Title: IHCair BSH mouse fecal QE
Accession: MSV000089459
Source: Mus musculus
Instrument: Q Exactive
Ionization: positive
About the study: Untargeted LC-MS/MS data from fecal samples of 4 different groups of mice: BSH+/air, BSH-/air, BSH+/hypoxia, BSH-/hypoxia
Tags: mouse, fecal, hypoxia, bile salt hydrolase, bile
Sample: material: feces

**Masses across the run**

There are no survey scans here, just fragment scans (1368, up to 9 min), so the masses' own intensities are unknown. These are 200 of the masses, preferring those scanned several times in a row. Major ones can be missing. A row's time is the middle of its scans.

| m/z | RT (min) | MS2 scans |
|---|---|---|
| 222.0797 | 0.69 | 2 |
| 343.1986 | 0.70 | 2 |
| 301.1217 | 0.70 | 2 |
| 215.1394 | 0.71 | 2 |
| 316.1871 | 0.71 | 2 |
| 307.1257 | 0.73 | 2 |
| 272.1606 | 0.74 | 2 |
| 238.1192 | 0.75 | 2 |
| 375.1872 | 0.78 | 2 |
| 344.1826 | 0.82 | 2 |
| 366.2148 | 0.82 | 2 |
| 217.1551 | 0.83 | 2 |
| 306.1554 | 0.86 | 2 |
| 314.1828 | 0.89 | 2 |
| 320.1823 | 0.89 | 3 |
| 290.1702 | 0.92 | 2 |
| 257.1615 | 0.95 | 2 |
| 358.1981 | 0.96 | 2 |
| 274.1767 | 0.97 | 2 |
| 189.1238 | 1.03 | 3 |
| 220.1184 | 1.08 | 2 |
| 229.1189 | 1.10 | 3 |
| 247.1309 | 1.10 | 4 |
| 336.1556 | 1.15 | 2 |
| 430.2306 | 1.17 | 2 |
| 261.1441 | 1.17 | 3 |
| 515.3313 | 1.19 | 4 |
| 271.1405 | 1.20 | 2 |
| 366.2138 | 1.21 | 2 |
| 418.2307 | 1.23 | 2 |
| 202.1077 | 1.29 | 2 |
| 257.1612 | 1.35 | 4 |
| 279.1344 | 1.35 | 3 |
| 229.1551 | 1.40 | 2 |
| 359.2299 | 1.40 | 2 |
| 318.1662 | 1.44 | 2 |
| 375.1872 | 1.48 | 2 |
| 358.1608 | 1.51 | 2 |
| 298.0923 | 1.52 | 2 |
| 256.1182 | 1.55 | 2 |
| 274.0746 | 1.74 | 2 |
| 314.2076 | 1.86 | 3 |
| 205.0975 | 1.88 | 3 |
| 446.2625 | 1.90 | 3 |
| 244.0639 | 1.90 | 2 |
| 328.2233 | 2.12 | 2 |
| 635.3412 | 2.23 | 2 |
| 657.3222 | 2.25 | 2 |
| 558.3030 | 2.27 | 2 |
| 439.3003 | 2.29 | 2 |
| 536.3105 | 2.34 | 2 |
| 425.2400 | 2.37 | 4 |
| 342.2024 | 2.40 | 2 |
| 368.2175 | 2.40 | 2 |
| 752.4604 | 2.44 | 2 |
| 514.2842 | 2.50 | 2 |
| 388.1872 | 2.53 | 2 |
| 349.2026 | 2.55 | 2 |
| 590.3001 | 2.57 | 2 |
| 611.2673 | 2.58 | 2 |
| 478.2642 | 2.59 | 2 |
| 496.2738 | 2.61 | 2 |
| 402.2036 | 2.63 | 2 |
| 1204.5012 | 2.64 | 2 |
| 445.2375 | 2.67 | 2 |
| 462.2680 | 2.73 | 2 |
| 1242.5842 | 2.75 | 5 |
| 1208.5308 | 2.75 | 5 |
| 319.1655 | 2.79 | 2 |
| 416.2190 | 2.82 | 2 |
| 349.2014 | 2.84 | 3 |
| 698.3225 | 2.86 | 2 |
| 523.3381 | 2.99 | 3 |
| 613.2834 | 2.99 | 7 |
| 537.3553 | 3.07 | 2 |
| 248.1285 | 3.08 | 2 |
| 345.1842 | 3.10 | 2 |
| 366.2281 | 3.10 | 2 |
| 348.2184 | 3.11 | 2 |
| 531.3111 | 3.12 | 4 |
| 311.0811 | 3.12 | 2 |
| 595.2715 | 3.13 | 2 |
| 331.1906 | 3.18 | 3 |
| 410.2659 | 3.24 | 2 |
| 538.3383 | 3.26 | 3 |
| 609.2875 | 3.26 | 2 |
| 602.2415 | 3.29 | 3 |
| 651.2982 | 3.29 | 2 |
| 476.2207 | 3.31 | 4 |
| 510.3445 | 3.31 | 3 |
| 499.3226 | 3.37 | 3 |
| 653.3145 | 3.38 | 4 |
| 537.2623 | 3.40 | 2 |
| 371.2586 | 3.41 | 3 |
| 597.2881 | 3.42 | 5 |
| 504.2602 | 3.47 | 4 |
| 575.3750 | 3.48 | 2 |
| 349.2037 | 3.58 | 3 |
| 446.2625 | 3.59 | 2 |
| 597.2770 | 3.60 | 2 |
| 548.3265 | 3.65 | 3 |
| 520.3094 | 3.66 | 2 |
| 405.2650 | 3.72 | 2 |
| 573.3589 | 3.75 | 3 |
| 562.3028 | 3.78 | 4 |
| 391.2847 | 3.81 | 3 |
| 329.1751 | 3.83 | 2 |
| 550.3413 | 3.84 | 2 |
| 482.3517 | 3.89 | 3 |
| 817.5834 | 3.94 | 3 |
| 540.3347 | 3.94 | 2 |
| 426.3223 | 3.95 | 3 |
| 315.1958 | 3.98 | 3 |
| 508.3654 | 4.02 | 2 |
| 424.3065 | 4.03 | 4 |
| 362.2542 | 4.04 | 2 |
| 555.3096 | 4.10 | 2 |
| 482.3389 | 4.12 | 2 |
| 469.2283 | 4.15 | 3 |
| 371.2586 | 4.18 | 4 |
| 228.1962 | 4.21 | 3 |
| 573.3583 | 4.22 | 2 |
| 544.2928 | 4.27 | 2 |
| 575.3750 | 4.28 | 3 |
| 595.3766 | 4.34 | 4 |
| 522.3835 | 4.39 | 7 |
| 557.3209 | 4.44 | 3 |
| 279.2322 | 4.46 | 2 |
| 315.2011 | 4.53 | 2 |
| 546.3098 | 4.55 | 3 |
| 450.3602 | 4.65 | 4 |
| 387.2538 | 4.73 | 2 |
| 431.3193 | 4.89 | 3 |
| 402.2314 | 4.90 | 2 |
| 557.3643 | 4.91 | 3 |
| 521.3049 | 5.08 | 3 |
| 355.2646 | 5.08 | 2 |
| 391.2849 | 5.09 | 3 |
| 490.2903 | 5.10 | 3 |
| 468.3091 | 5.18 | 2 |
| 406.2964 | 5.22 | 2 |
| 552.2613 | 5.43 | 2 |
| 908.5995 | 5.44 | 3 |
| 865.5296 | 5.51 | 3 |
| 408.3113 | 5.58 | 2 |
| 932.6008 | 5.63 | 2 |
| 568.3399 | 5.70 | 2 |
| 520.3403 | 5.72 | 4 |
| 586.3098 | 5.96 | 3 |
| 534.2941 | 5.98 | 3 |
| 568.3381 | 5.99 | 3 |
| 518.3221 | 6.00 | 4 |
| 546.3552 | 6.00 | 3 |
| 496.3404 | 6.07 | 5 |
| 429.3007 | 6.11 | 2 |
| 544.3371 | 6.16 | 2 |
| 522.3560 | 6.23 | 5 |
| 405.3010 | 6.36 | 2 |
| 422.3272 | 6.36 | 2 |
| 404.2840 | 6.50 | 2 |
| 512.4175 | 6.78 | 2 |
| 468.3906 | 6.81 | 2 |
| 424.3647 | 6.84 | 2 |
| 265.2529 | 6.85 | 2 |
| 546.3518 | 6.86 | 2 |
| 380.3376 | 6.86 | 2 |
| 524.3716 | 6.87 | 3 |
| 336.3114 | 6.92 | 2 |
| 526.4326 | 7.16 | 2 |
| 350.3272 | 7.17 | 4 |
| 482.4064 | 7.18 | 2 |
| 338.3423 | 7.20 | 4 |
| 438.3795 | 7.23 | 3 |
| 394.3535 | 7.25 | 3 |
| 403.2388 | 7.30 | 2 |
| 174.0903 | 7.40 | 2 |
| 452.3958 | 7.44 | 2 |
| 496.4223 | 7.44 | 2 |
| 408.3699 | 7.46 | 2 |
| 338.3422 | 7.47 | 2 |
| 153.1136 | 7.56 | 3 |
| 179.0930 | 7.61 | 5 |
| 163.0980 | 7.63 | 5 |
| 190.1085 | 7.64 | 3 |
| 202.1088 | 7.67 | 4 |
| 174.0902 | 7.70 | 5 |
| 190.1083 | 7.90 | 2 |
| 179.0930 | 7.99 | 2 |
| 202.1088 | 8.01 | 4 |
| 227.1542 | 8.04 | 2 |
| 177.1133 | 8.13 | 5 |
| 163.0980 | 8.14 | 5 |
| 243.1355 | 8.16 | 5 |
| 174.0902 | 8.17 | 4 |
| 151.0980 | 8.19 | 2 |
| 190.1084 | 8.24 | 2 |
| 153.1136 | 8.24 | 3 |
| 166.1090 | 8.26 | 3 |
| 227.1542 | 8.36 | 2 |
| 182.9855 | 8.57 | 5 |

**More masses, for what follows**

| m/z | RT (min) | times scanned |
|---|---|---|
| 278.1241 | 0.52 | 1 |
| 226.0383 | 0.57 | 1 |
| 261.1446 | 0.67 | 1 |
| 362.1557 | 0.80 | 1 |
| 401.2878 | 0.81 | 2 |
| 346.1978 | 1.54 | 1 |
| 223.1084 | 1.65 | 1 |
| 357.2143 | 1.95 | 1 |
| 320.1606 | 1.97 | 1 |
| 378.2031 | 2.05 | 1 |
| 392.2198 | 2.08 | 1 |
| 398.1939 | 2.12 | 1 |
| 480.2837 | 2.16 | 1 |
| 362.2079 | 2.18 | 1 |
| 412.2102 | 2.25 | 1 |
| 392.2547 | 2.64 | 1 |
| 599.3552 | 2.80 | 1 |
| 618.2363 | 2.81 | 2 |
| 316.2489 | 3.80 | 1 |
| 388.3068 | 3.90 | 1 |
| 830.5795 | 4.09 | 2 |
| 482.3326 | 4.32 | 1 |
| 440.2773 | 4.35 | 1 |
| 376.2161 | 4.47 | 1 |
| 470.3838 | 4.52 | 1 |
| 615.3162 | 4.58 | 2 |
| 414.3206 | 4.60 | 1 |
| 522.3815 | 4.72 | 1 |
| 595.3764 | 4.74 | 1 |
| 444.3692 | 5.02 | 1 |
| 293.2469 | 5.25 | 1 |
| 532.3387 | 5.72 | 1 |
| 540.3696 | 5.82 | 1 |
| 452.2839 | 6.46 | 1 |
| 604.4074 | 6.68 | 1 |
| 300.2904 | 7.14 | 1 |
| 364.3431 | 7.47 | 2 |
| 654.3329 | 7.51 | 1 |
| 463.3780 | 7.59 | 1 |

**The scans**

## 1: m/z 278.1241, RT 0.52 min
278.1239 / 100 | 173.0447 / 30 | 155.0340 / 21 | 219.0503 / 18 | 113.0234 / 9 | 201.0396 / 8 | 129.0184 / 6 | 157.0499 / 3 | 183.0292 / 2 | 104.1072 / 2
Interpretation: Tentatively C[N+](C)(C)CCOC(=O)CC(O)(CC(=O)O)C(=O)O (C11H20NO7, [M]+). (p = 0.59). Class: Carboxylic acids and derivatives.
Ranked candidates for C11H20NO7 [M]+:
0.59 C[N+](C)(C)CCOC(=O)CC(O)(CC(=O)O)C(=O)O
0.12 C[N+](C)(C)CCOC(=O)C(O)(CC(=O)O)CC(=O)O
0.06 C[N+](C)(C)CCOC(=O)CC(C(=O)O)C(O)C(=O)O
0.23 other
Peak formulas, by exact mass:
278.1239 C11H20NO7+ precursor
219.0503 C8H11O7+
201.0396 C8H9O6+
183.0292 C8H7O5+
173.0447 C7H9O5+
157.0499 C7H9O4+
129.0184 C5H5O4+
113.0234 C5H5O3+
104.1072 C5H14NO+

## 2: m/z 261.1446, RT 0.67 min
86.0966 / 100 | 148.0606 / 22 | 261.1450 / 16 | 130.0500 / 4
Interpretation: C11H20N2O5, seen as [M+H]+. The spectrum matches Leu-Glu, CC(C)CC(N)C(=O)NC(CCC(=O)O)C(=O)O (MSI level 2). The isomer Isoleucylglutamate (CCC(C)C(N)C(=O)NC(CCC(=O)O)C(=O)O) fits about as well. Class: Organic acids and derivatives > Carboxylic acids and derivatives.
Peak formulas, by exact mass:
261.1450 C11H21N2O5+ precursor
148.0606 C5H10NO4+
130.0500 C5H8NO3+
86.0966 C5H12N+

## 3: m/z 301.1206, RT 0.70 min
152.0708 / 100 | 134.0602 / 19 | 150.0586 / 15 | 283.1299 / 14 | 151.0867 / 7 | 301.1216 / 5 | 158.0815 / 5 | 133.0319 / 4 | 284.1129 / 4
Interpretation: Tentatively CSCCC(NCc1c(CO)cnc(C)c1O)C(=O)O (C13H20N2O4S, [M+H]+). (p = 0.70).
Ranked candidates for C13H20N2O4S [M+H]+:
0.70 CSCCC(NCc1c(CO)cnc(C)c1O)C(=O)O
0.30 other
Peak formulas, by exact mass:
301.1216 C13H21N2O4S+ precursor
158.0815 C7H12NO3+
152.0708 C8H10NO2+
151.0867 C8H11N2O+
150.0586 C5H12NO2S+
134.0602 C8H8NO+
133.0319 C5H9O2S+

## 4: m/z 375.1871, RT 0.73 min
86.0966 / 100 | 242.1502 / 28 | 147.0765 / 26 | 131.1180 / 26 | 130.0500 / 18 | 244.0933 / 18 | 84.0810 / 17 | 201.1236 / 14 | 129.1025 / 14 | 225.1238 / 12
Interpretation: Tentatively Ile-Asp-Gln, CCC(C)C(N)C(=O)NC(CC(=O)O)C(=O)NC(CCC(N)=O)C(=O)O or a related isomer (C15H26N4O7, [M+H]+). (p = 0.50).
Peak formulas, by exact mass:
244.0933 C9H14N3O5+
242.1502 C11H20N3O3+
225.1238 C11H17N2O3+
201.1236 C9H17N2O3+
147.0765 C5H11N2O3+
131.1180 C6H15N2O+
130.0500 C5H8NO3+
129.1025 C6H13N2O+
86.0966 C5H12N+
84.0810 C5H10N+

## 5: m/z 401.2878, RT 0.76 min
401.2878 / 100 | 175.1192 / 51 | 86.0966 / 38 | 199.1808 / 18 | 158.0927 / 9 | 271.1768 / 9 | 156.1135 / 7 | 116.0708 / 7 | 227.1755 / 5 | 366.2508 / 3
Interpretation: [M+H]+ of C18H36N6O4: isoleucylleucylarginine, CCC(C)C(N)C(=O)NC(CC(C)C)C(=O)NC(CCCN=C(N)N)C(=O)O, or an isomer much like it. (p = 0.96). Class: Polypeptides.
Peak formulas, by exact mass:
401.2878 C18H37N6O4+ precursor
366.2508 C18H32N5O3+
271.1768 C12H23N4O3+
227.1755 C12H23N2O2+
199.1808 C11H23N2O+
175.1192 C6H15N4O2+
158.0927 C6H12N3O2+
156.1135 C7H14N3O+
116.0708 C5H10NO2+
86.0966 C5H12N+

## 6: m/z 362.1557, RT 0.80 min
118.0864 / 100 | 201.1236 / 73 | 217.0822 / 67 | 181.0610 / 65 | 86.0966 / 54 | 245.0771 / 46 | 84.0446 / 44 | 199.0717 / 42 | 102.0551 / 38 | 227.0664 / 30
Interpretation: Tentatively Asp-Glu-Val, CC(C)C(NC(=O)C(CCC(=O)O)NC(=O)C(N)CC(=O)O)C(=O)O or a related isomer (C14H23N3O8, [M+H]+). (p = 0.62).
Peak formulas, by exact mass:
245.0771 C9H13N2O6+
227.0664 C9H11N2O5+
217.0822 C8H13N2O5+
201.1236 C9H17N2O3+
199.0717 C8H11N2O4+
181.0610 C8H9N2O3+
118.0864 C5H12NO2+
102.0551 C4H8NO2+
86.0966 C5H12N+
84.0446 C4H6NO+

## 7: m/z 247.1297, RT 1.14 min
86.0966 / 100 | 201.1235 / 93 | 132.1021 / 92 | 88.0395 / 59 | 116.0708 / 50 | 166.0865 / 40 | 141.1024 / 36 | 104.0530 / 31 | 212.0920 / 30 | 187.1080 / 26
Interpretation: [M+H]+ of C10H18N2O5. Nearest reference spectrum aspartylleucine, CC(C)CC(NC(=O)C(N)CC(=O)O)C(=O)O; the fit is partial, so an isomer is as likely. Compound class: Carboxylic acids and derivatives.
Peak formulas, by exact mass:
212.0920 C10H14NO4+
201.1235 C9H17N2O3+
187.1080 C8H15N2O3+
166.0865 C9H12NO2+
141.1024 C7H13N2O+
132.1021 C6H14NO2+
116.0708 C5H10NO2+
88.0395 C3H6NO2+
86.0966 C5H12N+

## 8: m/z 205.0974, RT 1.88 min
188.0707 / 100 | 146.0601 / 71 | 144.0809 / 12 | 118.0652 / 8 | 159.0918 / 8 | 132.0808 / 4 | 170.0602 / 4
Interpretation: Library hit: Tryptophan; C11H12N2O2; [M+H]+; c12ccccc1c(CC(N)C(=O)O)c[nH]2. The isomer O=C(O)CNCc1c[nH]c2ccccc12 fits about as well. Belongs to Indoles and derivatives.
Peak formulas, by exact mass:
188.0707 C11H10NO2+
170.0602 C11H8NO+
159.0918 C10H11N2+
146.0601 C9H8NO+
144.0809 C10H10N+
132.0808 C9H10N+
118.0652 C8H8N+

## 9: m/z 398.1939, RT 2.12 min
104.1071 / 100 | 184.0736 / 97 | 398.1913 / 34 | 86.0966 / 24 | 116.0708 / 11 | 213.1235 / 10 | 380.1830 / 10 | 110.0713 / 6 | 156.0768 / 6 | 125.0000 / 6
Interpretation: Tentatively the lipid LPC 8:1;O (C16H32NO8P, [M+H]+). A better scan would help confirm this. (p = 0.52).
Peak formulas, by exact mass:
398.1913 C16H33NO8P+ precursor
380.1830 C16H31NO7P+
184.0736 C5H15NO4P+
125.0000 C2H6O4P+
116.0708 C5H10NO2+
104.1071 C5H14NO+
86.0966 C5H12N+

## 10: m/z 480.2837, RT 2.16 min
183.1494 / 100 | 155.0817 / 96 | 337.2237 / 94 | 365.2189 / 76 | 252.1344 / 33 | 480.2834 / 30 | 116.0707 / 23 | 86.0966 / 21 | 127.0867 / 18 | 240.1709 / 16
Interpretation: Tentatively CCC(C)C(NC(=O)C1CCCN1C(=O)CNC(=O)C1CCCN1)C(=O)N1CCCC1C(=O)O or a related isomer (C23H37N5O6, [M+H]+). (p = 0.57). Class: Polypeptides.
Peak formulas, by exact mass:
480.2834 C23H38N5O6+ precursor
365.2189 C18H29N4O4+
337.2237 C17H29N4O3+
252.1344 C12H18N3O3+
240.1709 C12H22N3O2+
183.1494 C10H19N2O+
155.0817 C7H11N2O2+
127.0867 C6H11N2O+
116.0707 C5H10NO2+
86.0966 C5H12N+

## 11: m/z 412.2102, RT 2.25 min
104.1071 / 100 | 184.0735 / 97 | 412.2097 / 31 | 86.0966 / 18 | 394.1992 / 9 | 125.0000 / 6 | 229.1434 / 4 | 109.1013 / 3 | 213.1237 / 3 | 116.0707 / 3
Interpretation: Tentatively the lipid LPC 9:1;O (C17H34NO8P, [M+H]+). (p = 0.75).
Peak formulas, by exact mass:
412.2097 C17H35NO8P+ precursor
394.1992 C17H33NO7P+
184.0735 C5H15NO4P+
125.0000 C2H6O4P+
104.1071 C5H14NO+
86.0966 C5H12N+

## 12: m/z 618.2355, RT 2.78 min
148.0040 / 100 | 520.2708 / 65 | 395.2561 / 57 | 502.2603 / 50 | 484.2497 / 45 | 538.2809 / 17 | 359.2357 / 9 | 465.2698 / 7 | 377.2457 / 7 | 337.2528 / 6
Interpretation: Tentatively 3-Sulfocholyltaurine, CC(CCC(=O)NCCS(=O)(=O)O)C1CCC2C3C(O)CC4CC(OS(=O)(=O)O)CCC4(C)C3CC(O)C12C or a related isomer (C26H45NO10S2, [M+Na]+). (p = 0.52). Class: Steroids and steroid derivatives.
Ranked candidates for C26H45NO10S2 [M+Na]+:
0.14 3-Sulfocholyltaurine, CC(CCC(=O)NCCS(=O)(=O)O)C1CCC2C3C(O)CC4CC(OS(=O)(=O)O)CCC4(C)C3CC(O)C12C
0.09 CC(CCC(=O)NCCS(=O)(=O)O)C1CCC2C3C(OS(=O)(=O)O)CC4CC(O)CCC4(C)C3CC(O)C12C
0.07 CC(CCC(=O)NCCS(=O)(=O)O)C1CCC2C3C(OS(=O)(=O)O)C(O)C4CC(O)CCC4(C)C3CCC12C
0.70 other
Peak formulas, by exact mass:
538.2809 C26H45NNaO7S+
520.2708 C26H43NNaO6S+
502.2603 C25H42O8S+•
484.2497 C25H40O7S+•

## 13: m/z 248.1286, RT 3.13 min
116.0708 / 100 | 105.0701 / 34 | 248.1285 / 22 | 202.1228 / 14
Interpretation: Tentatively 1-(3-phenylpropanoyl)pyrrolidine-2-carboxylic acid, O=C(O)C1CCCN1C(=O)CCc1ccccc1 (C14H17NO3, [M+H]+). (p = 0.59). Class: Carboxylic acids and derivatives.
Ranked candidates for C14H17NO3 [M+H]+:
0.59 1-(3-phenylpropanoyl)pyrrolidine-2-carboxylic acid, O=C(O)C1CCCN1C(=O)CCc1ccccc1
0.41 other
Peak formulas, by exact mass:
248.1285 C14H18NO3+ precursor
202.1228 C13H16NO+
116.0708 C5H10NO2+
105.0701 C8H9+

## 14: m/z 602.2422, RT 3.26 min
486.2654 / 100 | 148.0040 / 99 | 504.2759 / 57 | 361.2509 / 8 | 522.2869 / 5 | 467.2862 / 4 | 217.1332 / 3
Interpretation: C26H45NO9S2, [M+Na]+: CC(CCC(=O)NCCS(=O)(=O)O)C1CCC2C3CCC4CC(OS(=O)(=O)O)CCC4(C)C3CC(O)C12C or an isomer (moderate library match). Ambiguous: CC(CCC(=O)NCCS(=O)(=O)O)C1CCC2C3C(O)CC4CC(OS(=O)(=O)O)CCC4(C)C3CCC12C fits too.
Peak formulas, by exact mass:
522.2869 C26H45NNaO6S+
504.2759 C26H43NNaO5S+
486.2654 C25H42O7S+•

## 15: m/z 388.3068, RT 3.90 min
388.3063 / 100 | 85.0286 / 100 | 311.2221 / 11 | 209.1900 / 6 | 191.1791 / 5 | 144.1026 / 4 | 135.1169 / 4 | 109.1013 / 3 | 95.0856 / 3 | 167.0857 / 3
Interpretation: Level 3: CAR 14:0;O | C21H41NO5 | [M+H]+. The places of the oxygens and of any double bond are not determined.
Peak formulas, by exact mass:
388.3063 C21H42NO5+ precursor
311.2221 C18H31O4+
209.1900 C14H25O+
191.1791 C14H23+
144.1026 C7H14NO2+
135.1169 C10H15+
85.0286 C4H5O2+

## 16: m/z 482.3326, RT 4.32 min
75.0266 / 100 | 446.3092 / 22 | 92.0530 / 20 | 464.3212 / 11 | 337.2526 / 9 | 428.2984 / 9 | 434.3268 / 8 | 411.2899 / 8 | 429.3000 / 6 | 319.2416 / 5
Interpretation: Tentatively CSCCNC(=O)CCC(C)C1CCC2C3C(O)C(O)C4CC(O)CCC4(C)C3CCC12C (C27H47NO4S, [M+H]+). (p = 0.57). Class: Steroids and steroid derivatives.
Ranked candidates for C27H47NO4S [M+H]+:
0.57 CSCCNC(=O)CCC(C)C1CCC2C3C(O)C(O)C4CC(O)CCC4(C)C3CCC12C
0.17 CSCCNC(=O)CCC(C)C1CCC2C3C(O)CC4CC(O)CCC4(C)C3CC(O)C12C
0.26 other
Peak formulas, by exact mass:
464.3212 C27H46NO3S+
446.3092 C27H44NO2S+
434.3268 C26H44NO4+
428.2984 C27H42NOS+
337.2526 C24H33O+
319.2416 C24H31+
92.0530 C3H10NS+
75.0266 C3H7S+

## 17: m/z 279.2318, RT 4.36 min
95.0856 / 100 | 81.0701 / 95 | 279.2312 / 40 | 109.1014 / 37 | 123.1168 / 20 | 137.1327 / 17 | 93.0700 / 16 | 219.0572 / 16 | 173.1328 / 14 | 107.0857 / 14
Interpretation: Lipid FA 18:3 (C18H30O2, [M+H]+), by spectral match. The chain is known only by its carbons and double bonds. Compound class: fatty acid.
Peak formulas, by exact mass:
279.2312 C18H31O2+ precursor
137.1327 C10H17+
123.1168 C9H15+
109.1014 C8H13+
107.0857 C8H11+
95.0856 C7H11+
93.0700 C7H9+
81.0701 C6H9+

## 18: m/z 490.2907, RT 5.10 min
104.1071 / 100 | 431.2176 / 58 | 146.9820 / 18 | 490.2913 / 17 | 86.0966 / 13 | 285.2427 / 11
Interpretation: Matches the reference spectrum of LPC 14:0: C22H46NO7P, ion [M+Na]+. Branching and the place of the chain on the backbone are not determined. Belongs to lysophosphatidylcholine.
Peak formulas, by exact mass:
490.2913 C22H46NNaO7P+ precursor
431.2176 C19H37NaO7P+
285.2427 C17H33O3+
146.9820 C2H5NaO4P+
104.1071 C5H14NO+
86.0966 C5H12N+

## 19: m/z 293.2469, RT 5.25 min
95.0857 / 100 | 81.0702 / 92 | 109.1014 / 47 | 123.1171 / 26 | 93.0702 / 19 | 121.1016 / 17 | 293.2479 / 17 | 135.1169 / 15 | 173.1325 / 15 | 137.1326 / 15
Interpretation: Tentatively the lipid FA 18:3 methyl ester (C19H32O2, [M+H]+). (p = 0.53).
Peak formulas, by exact mass:
293.2479 C19H33O2+ precursor
137.1326 C10H17+
135.1169 C10H15+
123.1171 C9H15+
121.1016 C9H13+
109.1014 C8H13+
95.0857 C7H11+
93.0702 C7H9+
81.0702 C6H9+

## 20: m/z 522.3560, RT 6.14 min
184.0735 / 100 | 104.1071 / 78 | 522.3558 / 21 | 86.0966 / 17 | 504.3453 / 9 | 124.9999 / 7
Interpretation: [M+H]+ of LPC 18:1, C26H52NO7P (rule-based lipid annotation). The chain is known only by its carbons and double bonds.
Peak formulas, by exact mass:
522.3558 C26H53NO7P+ precursor
504.3453 C26H51NO6P+
184.0735 C5H15NO4P+
124.9999 C2H6O4P+
104.1071 C5H14NO+
86.0966 C5H12N+

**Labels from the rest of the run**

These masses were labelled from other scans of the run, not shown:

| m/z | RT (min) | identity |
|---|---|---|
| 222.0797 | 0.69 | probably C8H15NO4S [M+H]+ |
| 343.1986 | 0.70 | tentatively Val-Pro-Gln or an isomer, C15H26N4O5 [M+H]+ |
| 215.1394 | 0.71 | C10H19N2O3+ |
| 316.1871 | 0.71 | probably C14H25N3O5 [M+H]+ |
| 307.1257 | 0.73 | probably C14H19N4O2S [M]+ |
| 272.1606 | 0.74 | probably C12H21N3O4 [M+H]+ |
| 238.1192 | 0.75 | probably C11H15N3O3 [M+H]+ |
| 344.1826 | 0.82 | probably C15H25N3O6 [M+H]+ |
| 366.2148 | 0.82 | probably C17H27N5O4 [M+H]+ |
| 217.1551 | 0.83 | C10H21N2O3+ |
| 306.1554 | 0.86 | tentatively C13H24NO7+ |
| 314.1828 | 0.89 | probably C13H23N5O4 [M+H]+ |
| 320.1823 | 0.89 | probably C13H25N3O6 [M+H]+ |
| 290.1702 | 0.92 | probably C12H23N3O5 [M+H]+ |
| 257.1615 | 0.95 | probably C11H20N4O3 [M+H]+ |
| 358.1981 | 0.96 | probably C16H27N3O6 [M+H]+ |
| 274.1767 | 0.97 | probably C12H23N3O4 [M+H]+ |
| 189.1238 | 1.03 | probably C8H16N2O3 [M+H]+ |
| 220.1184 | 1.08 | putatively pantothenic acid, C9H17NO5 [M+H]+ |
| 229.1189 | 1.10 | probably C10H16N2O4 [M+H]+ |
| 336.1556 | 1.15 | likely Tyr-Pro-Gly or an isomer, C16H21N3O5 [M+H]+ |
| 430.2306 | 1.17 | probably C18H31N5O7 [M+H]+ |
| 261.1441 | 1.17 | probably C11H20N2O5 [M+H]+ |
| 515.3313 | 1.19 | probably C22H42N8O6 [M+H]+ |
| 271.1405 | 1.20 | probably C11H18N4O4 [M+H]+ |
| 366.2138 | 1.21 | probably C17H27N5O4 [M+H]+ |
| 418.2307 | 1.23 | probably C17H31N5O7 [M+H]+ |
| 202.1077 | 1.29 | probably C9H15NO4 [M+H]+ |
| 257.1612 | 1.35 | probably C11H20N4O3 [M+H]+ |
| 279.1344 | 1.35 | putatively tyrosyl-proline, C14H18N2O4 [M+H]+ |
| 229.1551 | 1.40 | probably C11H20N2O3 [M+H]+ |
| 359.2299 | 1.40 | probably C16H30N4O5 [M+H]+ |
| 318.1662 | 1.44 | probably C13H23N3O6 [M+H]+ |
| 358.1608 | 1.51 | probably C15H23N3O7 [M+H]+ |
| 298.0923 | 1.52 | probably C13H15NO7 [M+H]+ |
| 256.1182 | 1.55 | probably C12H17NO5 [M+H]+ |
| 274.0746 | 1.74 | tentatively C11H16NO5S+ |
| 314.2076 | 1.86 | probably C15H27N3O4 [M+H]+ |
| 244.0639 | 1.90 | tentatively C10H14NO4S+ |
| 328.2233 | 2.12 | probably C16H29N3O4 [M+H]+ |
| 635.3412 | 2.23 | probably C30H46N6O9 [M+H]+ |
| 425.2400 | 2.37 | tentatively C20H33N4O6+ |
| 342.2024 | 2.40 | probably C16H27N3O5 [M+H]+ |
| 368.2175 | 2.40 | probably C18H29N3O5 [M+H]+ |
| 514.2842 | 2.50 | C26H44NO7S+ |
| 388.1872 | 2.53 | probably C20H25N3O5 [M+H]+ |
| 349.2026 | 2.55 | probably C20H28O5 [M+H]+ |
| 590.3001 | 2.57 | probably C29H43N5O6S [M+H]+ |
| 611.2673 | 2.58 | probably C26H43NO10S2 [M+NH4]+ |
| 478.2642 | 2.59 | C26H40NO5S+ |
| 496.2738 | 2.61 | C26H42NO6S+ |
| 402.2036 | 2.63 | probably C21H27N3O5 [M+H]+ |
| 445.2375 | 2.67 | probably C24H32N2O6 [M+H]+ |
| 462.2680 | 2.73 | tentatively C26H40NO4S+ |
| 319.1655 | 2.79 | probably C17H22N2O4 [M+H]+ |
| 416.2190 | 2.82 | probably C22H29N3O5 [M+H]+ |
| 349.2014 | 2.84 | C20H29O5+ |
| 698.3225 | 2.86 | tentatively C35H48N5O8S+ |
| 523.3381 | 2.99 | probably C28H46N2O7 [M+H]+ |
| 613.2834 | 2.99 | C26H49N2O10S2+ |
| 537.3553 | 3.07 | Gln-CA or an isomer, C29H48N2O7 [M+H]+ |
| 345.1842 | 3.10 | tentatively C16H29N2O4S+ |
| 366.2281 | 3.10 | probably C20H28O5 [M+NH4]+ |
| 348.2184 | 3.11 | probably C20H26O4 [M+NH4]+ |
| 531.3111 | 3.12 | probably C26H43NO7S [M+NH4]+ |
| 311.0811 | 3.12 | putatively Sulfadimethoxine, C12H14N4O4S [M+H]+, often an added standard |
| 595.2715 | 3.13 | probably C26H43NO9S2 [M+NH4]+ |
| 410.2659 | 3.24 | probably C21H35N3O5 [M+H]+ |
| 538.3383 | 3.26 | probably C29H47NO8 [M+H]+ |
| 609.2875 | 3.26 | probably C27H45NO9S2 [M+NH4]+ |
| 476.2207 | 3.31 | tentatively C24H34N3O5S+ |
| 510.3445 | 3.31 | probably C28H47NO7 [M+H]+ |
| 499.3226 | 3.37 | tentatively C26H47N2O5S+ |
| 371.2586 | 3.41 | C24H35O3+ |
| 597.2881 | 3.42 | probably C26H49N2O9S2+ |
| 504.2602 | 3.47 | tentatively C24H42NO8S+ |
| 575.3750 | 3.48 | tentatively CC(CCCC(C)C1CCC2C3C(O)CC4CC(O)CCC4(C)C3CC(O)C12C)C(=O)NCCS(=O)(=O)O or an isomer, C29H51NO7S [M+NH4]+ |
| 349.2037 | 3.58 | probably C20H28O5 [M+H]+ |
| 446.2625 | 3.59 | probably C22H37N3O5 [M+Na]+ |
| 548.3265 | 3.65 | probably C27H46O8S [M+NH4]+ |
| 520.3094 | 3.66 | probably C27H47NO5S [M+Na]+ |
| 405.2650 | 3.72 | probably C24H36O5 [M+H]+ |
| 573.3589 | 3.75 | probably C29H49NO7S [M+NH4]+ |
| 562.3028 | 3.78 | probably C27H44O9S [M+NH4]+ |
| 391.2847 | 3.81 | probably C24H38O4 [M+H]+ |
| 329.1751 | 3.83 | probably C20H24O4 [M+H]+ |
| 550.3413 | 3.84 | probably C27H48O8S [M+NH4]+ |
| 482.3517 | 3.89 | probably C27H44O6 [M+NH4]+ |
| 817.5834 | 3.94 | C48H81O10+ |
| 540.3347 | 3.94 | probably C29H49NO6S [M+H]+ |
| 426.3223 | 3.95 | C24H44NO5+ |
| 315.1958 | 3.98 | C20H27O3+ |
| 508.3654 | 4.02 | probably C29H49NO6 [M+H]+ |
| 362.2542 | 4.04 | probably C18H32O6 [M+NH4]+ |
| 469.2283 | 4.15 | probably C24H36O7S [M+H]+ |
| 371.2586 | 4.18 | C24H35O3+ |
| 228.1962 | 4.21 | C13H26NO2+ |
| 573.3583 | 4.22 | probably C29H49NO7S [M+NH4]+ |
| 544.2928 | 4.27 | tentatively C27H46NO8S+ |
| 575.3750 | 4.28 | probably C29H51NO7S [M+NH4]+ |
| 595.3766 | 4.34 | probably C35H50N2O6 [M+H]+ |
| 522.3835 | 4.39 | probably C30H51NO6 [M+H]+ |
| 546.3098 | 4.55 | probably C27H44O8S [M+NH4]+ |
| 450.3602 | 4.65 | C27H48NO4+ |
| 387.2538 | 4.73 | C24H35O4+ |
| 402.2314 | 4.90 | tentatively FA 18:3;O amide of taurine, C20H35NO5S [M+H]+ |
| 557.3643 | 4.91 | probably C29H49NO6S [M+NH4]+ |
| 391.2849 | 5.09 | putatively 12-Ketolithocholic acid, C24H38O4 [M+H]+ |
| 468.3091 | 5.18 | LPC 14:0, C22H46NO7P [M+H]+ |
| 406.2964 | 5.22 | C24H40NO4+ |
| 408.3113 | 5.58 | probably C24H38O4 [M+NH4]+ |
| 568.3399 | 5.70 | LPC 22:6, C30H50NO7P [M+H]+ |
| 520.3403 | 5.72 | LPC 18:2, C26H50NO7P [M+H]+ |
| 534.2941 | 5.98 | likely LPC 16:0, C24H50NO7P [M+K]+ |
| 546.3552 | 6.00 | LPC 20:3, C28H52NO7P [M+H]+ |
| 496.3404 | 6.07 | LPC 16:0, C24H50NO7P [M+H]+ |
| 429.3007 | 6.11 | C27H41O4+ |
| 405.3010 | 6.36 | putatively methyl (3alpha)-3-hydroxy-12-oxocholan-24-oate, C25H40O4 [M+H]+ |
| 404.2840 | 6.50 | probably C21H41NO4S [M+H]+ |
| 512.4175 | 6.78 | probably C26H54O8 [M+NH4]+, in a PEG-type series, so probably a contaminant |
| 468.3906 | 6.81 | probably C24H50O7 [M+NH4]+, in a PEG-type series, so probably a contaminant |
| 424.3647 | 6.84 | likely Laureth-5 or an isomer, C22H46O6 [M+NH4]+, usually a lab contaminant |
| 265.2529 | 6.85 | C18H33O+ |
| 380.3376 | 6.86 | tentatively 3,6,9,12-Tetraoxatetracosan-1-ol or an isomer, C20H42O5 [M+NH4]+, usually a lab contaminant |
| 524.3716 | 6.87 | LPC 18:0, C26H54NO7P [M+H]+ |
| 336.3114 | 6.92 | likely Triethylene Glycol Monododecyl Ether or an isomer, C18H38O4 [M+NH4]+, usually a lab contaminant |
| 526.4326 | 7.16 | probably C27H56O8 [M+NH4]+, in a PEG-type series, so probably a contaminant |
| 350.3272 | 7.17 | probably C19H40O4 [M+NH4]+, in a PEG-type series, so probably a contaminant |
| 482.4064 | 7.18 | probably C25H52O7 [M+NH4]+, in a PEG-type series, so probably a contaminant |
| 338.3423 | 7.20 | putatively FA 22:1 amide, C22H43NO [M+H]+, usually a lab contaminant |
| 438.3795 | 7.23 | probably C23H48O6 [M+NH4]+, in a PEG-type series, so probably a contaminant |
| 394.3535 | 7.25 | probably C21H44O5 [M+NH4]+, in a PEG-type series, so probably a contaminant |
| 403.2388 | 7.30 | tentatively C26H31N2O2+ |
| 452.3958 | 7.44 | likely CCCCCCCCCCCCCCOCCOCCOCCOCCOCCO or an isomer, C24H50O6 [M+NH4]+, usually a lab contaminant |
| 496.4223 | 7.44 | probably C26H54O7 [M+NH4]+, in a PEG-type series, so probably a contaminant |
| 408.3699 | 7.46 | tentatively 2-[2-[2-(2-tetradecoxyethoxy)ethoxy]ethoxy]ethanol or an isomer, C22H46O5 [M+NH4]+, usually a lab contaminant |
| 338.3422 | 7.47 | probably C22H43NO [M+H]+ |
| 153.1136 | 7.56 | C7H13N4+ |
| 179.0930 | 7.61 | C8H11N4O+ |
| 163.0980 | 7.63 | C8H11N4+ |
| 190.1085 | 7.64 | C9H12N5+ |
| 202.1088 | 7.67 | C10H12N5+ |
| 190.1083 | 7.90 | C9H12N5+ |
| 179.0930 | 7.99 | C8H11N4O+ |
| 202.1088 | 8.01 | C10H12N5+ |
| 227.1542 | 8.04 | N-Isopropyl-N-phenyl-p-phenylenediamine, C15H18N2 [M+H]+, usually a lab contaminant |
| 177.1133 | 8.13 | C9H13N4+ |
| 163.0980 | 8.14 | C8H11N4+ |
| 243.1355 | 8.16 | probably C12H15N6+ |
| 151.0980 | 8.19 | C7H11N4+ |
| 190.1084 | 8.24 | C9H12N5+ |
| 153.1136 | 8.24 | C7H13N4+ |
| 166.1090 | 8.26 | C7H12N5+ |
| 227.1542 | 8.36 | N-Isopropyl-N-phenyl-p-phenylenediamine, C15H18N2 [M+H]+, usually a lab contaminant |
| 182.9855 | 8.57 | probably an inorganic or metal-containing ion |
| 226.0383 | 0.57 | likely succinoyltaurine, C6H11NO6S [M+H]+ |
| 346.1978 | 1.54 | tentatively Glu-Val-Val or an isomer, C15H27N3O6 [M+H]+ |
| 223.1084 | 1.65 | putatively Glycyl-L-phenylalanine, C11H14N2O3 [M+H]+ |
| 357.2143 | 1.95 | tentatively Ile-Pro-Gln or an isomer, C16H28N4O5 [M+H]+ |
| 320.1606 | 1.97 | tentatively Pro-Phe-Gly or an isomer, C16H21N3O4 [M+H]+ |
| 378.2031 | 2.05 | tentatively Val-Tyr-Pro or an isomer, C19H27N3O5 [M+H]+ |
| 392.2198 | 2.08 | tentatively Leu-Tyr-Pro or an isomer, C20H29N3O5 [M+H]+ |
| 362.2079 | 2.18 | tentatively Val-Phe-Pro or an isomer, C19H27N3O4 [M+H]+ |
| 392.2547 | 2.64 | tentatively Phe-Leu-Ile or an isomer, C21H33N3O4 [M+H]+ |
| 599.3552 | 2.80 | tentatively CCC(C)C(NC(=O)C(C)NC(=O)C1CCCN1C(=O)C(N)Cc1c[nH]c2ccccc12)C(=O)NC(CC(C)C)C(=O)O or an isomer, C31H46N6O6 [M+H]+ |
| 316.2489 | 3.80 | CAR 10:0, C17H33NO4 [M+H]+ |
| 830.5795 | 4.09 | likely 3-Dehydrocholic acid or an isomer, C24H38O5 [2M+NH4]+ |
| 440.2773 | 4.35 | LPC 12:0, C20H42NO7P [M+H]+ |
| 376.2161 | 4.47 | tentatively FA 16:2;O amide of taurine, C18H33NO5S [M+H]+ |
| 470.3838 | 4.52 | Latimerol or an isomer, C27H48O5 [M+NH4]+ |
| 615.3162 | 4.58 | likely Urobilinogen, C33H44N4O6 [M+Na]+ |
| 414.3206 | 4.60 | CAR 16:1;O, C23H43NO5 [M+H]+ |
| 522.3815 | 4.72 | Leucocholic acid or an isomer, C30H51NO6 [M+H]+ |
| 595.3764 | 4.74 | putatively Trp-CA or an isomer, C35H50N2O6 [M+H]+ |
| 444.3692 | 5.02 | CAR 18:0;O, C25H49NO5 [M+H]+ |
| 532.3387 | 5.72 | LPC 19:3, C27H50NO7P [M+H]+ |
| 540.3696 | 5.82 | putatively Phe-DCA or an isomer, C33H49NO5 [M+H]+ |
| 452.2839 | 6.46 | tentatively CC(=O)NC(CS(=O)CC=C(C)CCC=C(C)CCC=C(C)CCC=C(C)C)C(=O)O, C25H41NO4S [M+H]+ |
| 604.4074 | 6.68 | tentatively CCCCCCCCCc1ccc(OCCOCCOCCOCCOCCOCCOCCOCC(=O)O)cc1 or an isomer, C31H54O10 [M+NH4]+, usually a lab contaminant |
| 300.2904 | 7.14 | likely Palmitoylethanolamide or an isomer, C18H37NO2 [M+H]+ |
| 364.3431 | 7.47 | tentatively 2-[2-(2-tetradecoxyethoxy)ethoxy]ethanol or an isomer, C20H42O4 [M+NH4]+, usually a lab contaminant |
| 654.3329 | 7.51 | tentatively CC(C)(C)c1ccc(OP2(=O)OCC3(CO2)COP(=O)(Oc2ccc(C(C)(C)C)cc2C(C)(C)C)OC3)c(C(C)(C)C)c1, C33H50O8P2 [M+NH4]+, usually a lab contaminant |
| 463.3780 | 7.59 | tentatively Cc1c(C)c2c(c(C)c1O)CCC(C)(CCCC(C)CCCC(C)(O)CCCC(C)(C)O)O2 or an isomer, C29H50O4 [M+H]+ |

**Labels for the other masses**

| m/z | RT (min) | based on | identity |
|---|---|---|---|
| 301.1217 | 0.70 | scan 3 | tentatively CSCCC(NCc1c(CO)cnc(C)c1O)C(=O)O, C13H20N2O4S [M+H]+ |
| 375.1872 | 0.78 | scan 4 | tentatively Ile-Asp-Gln or an isomer, C15H26N4O7 [M+H]+ |
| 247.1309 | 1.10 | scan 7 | tentatively aspartylleucine or an isomer, C10H18N2O5 [M+H]+ |
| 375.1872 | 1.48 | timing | probably [M+NH4]+ of the molecule that gives 358.1608 (C15H23N3O7) |
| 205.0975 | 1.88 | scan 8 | putatively Tryptophan or an isomer, C11H12N2O2 [M+H]+ |
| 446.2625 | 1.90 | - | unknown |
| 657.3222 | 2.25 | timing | probably [M+Na]+ of the molecule that gives 635.3412 (C30H46N6O9) |
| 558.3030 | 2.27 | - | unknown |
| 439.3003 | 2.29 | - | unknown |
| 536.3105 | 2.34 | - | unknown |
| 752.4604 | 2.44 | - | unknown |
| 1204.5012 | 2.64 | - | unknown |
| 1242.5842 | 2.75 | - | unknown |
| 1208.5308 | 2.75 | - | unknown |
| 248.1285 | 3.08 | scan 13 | tentatively 1-(3-phenylpropanoyl)pyrrolidine-2-carboxylic acid, C14H17NO3 [M+H]+ |
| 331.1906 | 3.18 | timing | probably [M+H-H2O]+ of the molecule that gives 366.2281 (C20H28O5) |
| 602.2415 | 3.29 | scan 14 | tentatively CC(CCC(=O)NCCS(=O)(=O)O)C1CCC2C3CCC4CC(OS(=O)(=O)O)CCC4(C)C3CC(O)C12C or an isomer, C26H45NO9S2 [M+Na]+ |
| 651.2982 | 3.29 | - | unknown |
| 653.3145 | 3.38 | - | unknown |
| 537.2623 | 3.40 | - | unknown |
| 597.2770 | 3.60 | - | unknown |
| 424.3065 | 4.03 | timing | probably [M+NH4]+ of the molecule that gives 830.5795 (likely 3-Dehydrocholic acid or an isomer) |
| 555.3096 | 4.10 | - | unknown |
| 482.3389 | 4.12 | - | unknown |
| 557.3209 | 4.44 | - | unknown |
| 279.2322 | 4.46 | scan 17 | putatively FA 18:3, C18H30O2 [M+H]+ |
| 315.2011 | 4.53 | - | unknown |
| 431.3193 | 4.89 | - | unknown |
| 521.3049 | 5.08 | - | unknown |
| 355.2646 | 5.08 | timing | probably [M+H-2H2O]+ of the molecule that gives 391.2849 (putatively 12-Ketolithocholic acid) |
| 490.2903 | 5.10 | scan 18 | putatively LPC 14:0, C22H46NO7P [M+Na]+ |
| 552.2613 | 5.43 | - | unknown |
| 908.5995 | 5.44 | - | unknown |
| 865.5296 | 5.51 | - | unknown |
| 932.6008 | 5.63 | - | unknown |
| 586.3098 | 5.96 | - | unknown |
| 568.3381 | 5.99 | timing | probably [M+Na]+ of the molecule that gives 546.3552 (LPC 20:3) |
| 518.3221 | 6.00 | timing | probably [M+Na]+ of the molecule that gives 496.3404 (LPC 16:0) |
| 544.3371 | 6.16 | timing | probably [M+Na]+ of the molecule that gives 522.3560 (LPC 18:1) |
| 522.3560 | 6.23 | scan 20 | LPC 18:1, C26H52NO7P [M+H]+ |
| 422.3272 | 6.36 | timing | probably [M+NH4]+ of the molecule that gives 405.3010 (C25H40O4) |
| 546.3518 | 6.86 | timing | probably [M+Na]+ of the molecule that gives 524.3716 (LPC 18:0) |
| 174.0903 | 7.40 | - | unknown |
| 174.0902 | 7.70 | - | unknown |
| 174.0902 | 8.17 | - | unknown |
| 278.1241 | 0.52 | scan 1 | tentatively C[N+](C)(C)CCOC(=O)CC(O)(CC(=O)O)C(=O)O, C11H20NO7 [M]+ |
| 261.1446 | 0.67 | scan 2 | putatively Leu-Glu or an isomer, C11H20N2O5 [M+H]+ |
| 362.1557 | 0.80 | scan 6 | tentatively Asp-Glu-Val or an isomer, C14H23N3O8 [M+H]+ |
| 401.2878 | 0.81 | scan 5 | isoleucylleucylarginine or an isomer, C18H36N6O4 [M+H]+ |
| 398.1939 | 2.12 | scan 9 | tentatively LPC 8:1;O, C16H32NO8P [M+H]+ |
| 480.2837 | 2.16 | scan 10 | tentatively CCC(C)C(NC(=O)C1CCCN1C(=O)CNC(=O)C1CCCN1)C(=O)N1CCCC1C(=O)O or an isomer, C23H37N5O6 [M+H]+ |
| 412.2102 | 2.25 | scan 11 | tentatively LPC 9:1;O, C17H34NO8P [M+H]+ |
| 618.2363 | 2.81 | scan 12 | tentatively 3-Sulfocholyltaurine or an isomer, C26H45NO10S2 [M+Na]+ |
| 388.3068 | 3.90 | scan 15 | CAR 14:0;O, C21H41NO5 [M+H]+ |
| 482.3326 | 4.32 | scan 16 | tentatively CSCCNC(=O)CCC(C)C1CCC2C3C(O)C(O)C4CC(O)CCC4(C)C3CCC12C, C27H47NO4S [M+H]+ |
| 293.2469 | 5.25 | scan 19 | tentatively FA 18:3 methyl ester, C19H32O2 [M+H]+ |

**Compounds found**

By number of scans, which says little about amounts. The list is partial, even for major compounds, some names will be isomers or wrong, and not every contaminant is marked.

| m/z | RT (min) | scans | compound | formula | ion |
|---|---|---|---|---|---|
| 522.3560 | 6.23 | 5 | LPC 18:1 | C26H52NO7P | [M+H]+ |
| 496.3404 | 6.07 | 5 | LPC 16:0 | C24H50NO7P | [M+H]+ |
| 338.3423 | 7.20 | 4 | putatively FA 22:1 amide, usually a lab contaminant | C22H43NO | [M+H]+ |
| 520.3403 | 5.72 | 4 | LPC 18:2 | C26H50NO7P | [M+H]+ |
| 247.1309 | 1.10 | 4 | tentatively aspartylleucine or an isomer | C10H18N2O5 | [M+H]+ |
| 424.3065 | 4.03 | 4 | likely 3-Dehydrocholic acid or an isomer | C24H38O5 | probably [M+NH4]+ |
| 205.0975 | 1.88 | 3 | putatively Tryptophan or an isomer | C11H12N2O2 | [M+H]+ |
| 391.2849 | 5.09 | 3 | putatively 12-Ketolithocholic acid | C24H38O4 | [M+H]+ |
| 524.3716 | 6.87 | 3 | LPC 18:0 | C26H54NO7P | [M+H]+ |
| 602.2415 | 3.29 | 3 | tentatively CC(CCC(=O)NCCS(=O)(=O)O)C1CCC2C3CCC4CC(OS(=O)(=O)O)CCC4(C)C3CC(O)C12C or an isomer | C26H45NO9S2 | [M+Na]+ |
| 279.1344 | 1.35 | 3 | putatively tyrosyl-proline | C14H18N2O4 | [M+H]+ |
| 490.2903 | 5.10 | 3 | putatively LPC 14:0 | C22H46NO7P | [M+Na]+ |
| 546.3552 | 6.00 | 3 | LPC 20:3 | C28H52NO7P | [M+H]+ |
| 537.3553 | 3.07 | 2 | Gln-CA or an isomer | C29H48N2O7 | [M+H]+ |
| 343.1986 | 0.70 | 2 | tentatively Val-Pro-Gln or an isomer | C15H26N4O5 | [M+H]+ |
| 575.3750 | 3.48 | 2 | tentatively CC(CCCC(C)C1CCC2C3C(O)CC4CC(O)CCC4(C)C3CC(O)C12C)C(=O)NCCS(=O)(=O)O or an isomer | C29H51NO7S | [M+NH4]+ |
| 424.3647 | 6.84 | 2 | likely Laureth-5 or an isomer, usually a lab contaminant | C22H46O6 | [M+NH4]+ |
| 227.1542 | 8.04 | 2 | N-Isopropyl-N-phenyl-p-phenylenediamine, usually a lab contaminant | C15H18N2 | [M+H]+ |
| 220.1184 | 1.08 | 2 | putatively pantothenic acid | C9H17NO5 | [M+H]+ |
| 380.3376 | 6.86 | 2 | tentatively 3,6,9,12-Tetraoxatetracosan-1-ol or an isomer, usually a lab contaminant | C20H42O5 | [M+NH4]+ |
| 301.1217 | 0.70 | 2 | tentatively CSCCC(NCc1c(CO)cnc(C)c1O)C(=O)O | C13H20N2O4S | [M+H]+ |
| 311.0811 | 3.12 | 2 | putatively Sulfadimethoxine, often an added standard | C12H14N4O4S | [M+H]+ |
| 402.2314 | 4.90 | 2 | tentatively FA 18:3;O amide of taurine | C20H35NO5S | [M+H]+ |
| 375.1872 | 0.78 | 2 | tentatively Ile-Asp-Gln or an isomer | C15H26N4O7 | [M+H]+ |
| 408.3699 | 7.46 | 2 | tentatively 2-[2-[2-(2-tetradecoxyethoxy)ethoxy]ethoxy]ethanol or an isomer, usually a lab contaminant | C22H46O5 | [M+NH4]+ |
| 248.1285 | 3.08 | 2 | tentatively 1-(3-phenylpropanoyl)pyrrolidine-2-carboxylic acid | C14H17NO3 | [M+H]+ |
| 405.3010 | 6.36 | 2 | putatively methyl (3alpha)-3-hydroxy-12-oxocholan-24-oate | C25H40O4 | [M+H]+ |
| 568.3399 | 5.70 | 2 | LPC 22:6 | C30H50NO7P | [M+H]+ |
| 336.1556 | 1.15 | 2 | likely Tyr-Pro-Gly or an isomer | C16H21N3O5 | [M+H]+ |
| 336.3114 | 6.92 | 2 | likely Triethylene Glycol Monododecyl Ether or an isomer, usually a lab contaminant | C18H38O4 | [M+NH4]+ |
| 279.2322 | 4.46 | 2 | putatively FA 18:3 | C18H30O2 | [M+H]+ |
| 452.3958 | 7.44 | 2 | likely CCCCCCCCCCCCCCOCCOCCOCCOCCOCCO or an isomer, usually a lab contaminant | C24H50O6 | [M+NH4]+ |
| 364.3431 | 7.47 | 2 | tentatively 2-[2-(2-tetradecoxyethoxy)ethoxy]ethanol or an isomer, usually a lab contaminant | C20H42O4 | [M+NH4]+ |
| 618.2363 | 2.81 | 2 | tentatively 3-Sulfocholyltaurine or an isomer | C26H45NO10S2 | [M+Na]+ |
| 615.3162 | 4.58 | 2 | likely Urobilinogen | C33H44N4O6 | [M+Na]+ |
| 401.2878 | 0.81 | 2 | isoleucylleucylarginine or an isomer | C18H36N6O4 | [M+H]+ |
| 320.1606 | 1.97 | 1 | tentatively Pro-Phe-Gly or an isomer | C16H21N3O4 | [M+H]+ |
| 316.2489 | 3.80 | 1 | CAR 10:0 | C17H33NO4 | [M+H]+ |
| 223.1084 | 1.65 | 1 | putatively Glycyl-L-phenylalanine | C11H14N2O3 | [M+H]+ |
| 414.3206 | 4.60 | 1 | CAR 16:1;O | C23H43NO5 | [M+H]+ |
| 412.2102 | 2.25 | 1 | tentatively LPC 9:1;O | C17H34NO8P | [M+H]+ |
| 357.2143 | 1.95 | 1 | tentatively Ile-Pro-Gln or an isomer | C16H28N4O5 | [M+H]+ |
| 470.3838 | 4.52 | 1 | Latimerol or an isomer | C27H48O5 | [M+NH4]+ |
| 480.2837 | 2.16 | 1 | tentatively CCC(C)C(NC(=O)C1CCCN1C(=O)CNC(=O)C1CCCN1)C(=O)N1CCCC1C(=O)O or an isomer | C23H37N5O6 | [M+H]+ |
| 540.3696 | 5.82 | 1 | putatively Phe-DCA or an isomer | C33H49NO5 | [M+H]+ |
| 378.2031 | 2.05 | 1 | tentatively Val-Tyr-Pro or an isomer | C19H27N3O5 | [M+H]+ |
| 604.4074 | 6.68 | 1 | tentatively CCCCCCCCCc1ccc(OCCOCCOCCOCCOCCOCCOCCOCC(=O)O)cc1 or an isomer, usually a lab contaminant | C31H54O10 | [M+NH4]+ |
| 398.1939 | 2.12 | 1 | tentatively LPC 8:1;O | C16H32NO8P | [M+H]+ |
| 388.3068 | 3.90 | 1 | CAR 14:0;O | C21H41NO5 | [M+H]+ |
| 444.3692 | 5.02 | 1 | CAR 18:0;O | C25H49NO5 | [M+H]+ |
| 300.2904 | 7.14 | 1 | likely Palmitoylethanolamide or an isomer | C18H37NO2 | [M+H]+ |
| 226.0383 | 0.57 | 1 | likely succinoyltaurine | C6H11NO6S | [M+H]+ |
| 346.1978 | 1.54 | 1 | tentatively Glu-Val-Val or an isomer | C15H27N3O6 | [M+H]+ |
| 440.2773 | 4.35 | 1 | LPC 12:0 | C20H42NO7P | [M+H]+ |
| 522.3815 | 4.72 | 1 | Leucocholic acid or an isomer | C30H51NO6 | [M+H]+ |
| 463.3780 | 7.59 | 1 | tentatively Cc1c(C)c2c(c(C)c1O)CCC(C)(CCCC(C)CCCC(C)(O)CCCC(C)(C)O)O2 or an isomer | C29H50O4 | [M+H]+ |
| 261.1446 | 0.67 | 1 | putatively Leu-Glu or an isomer | C11H20N2O5 | [M+H]+ |
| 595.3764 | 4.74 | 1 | putatively Trp-CA or an isomer | C35H50N2O6 | [M+H]+ |
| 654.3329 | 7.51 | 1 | tentatively CC(C)(C)c1ccc(OP2(=O)OCC3(CO2)COP(=O)(Oc2ccc(C(C)(C)C)cc2C(C)(C)C)OC3)c(C(C)(C)C)c1, usually a lab contaminant | C33H50O8P2 | [M+NH4]+ |
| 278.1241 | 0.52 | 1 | tentatively C[N+](C)(C)CCOC(=O)CC(O)(CC(=O)O)C(=O)O | C11H20NO7 | [M]+ |
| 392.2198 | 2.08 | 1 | tentatively Leu-Tyr-Pro or an isomer | C20H29N3O5 | [M+H]+ |
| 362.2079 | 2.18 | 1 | tentatively Val-Phe-Pro or an isomer | C19H27N3O4 | [M+H]+ |
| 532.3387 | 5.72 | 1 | LPC 19:3 | C27H50NO7P | [M+H]+ |
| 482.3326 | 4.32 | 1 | tentatively CSCCNC(=O)CCC(C)C1CCC2C3C(O)C(O)C4CC(O)CCC4(C)C3CCC12C | C27H47NO4S | [M+H]+ |
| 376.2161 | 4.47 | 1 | tentatively FA 16:2;O amide of taurine | C18H33NO5S | [M+H]+ |
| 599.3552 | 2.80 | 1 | tentatively CCC(C)C(NC(=O)C(C)NC(=O)C1CCCN1C(=O)C(N)Cc1c[nH]c2ccccc12)C(=O)NC(CC(C)C)C(=O)O or an isomer | C31H46N6O6 | [M+H]+ |
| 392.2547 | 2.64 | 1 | tentatively Phe-Leu-Ile or an isomer | C21H33N3O4 | [M+H]+ |
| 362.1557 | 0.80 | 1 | tentatively Asp-Glu-Val or an isomer | C14H23N3O8 | [M+H]+ |
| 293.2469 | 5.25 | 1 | tentatively FA 18:3 methyl ester | C19H32O2 | [M+H]+ |
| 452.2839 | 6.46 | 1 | tentatively CC(=O)NC(CS(=O)CC=C(C)CCC=C(C)CCC=C(C)CCC=C(C)C)C(=O)O | C25H41NO4S | [M+H]+ |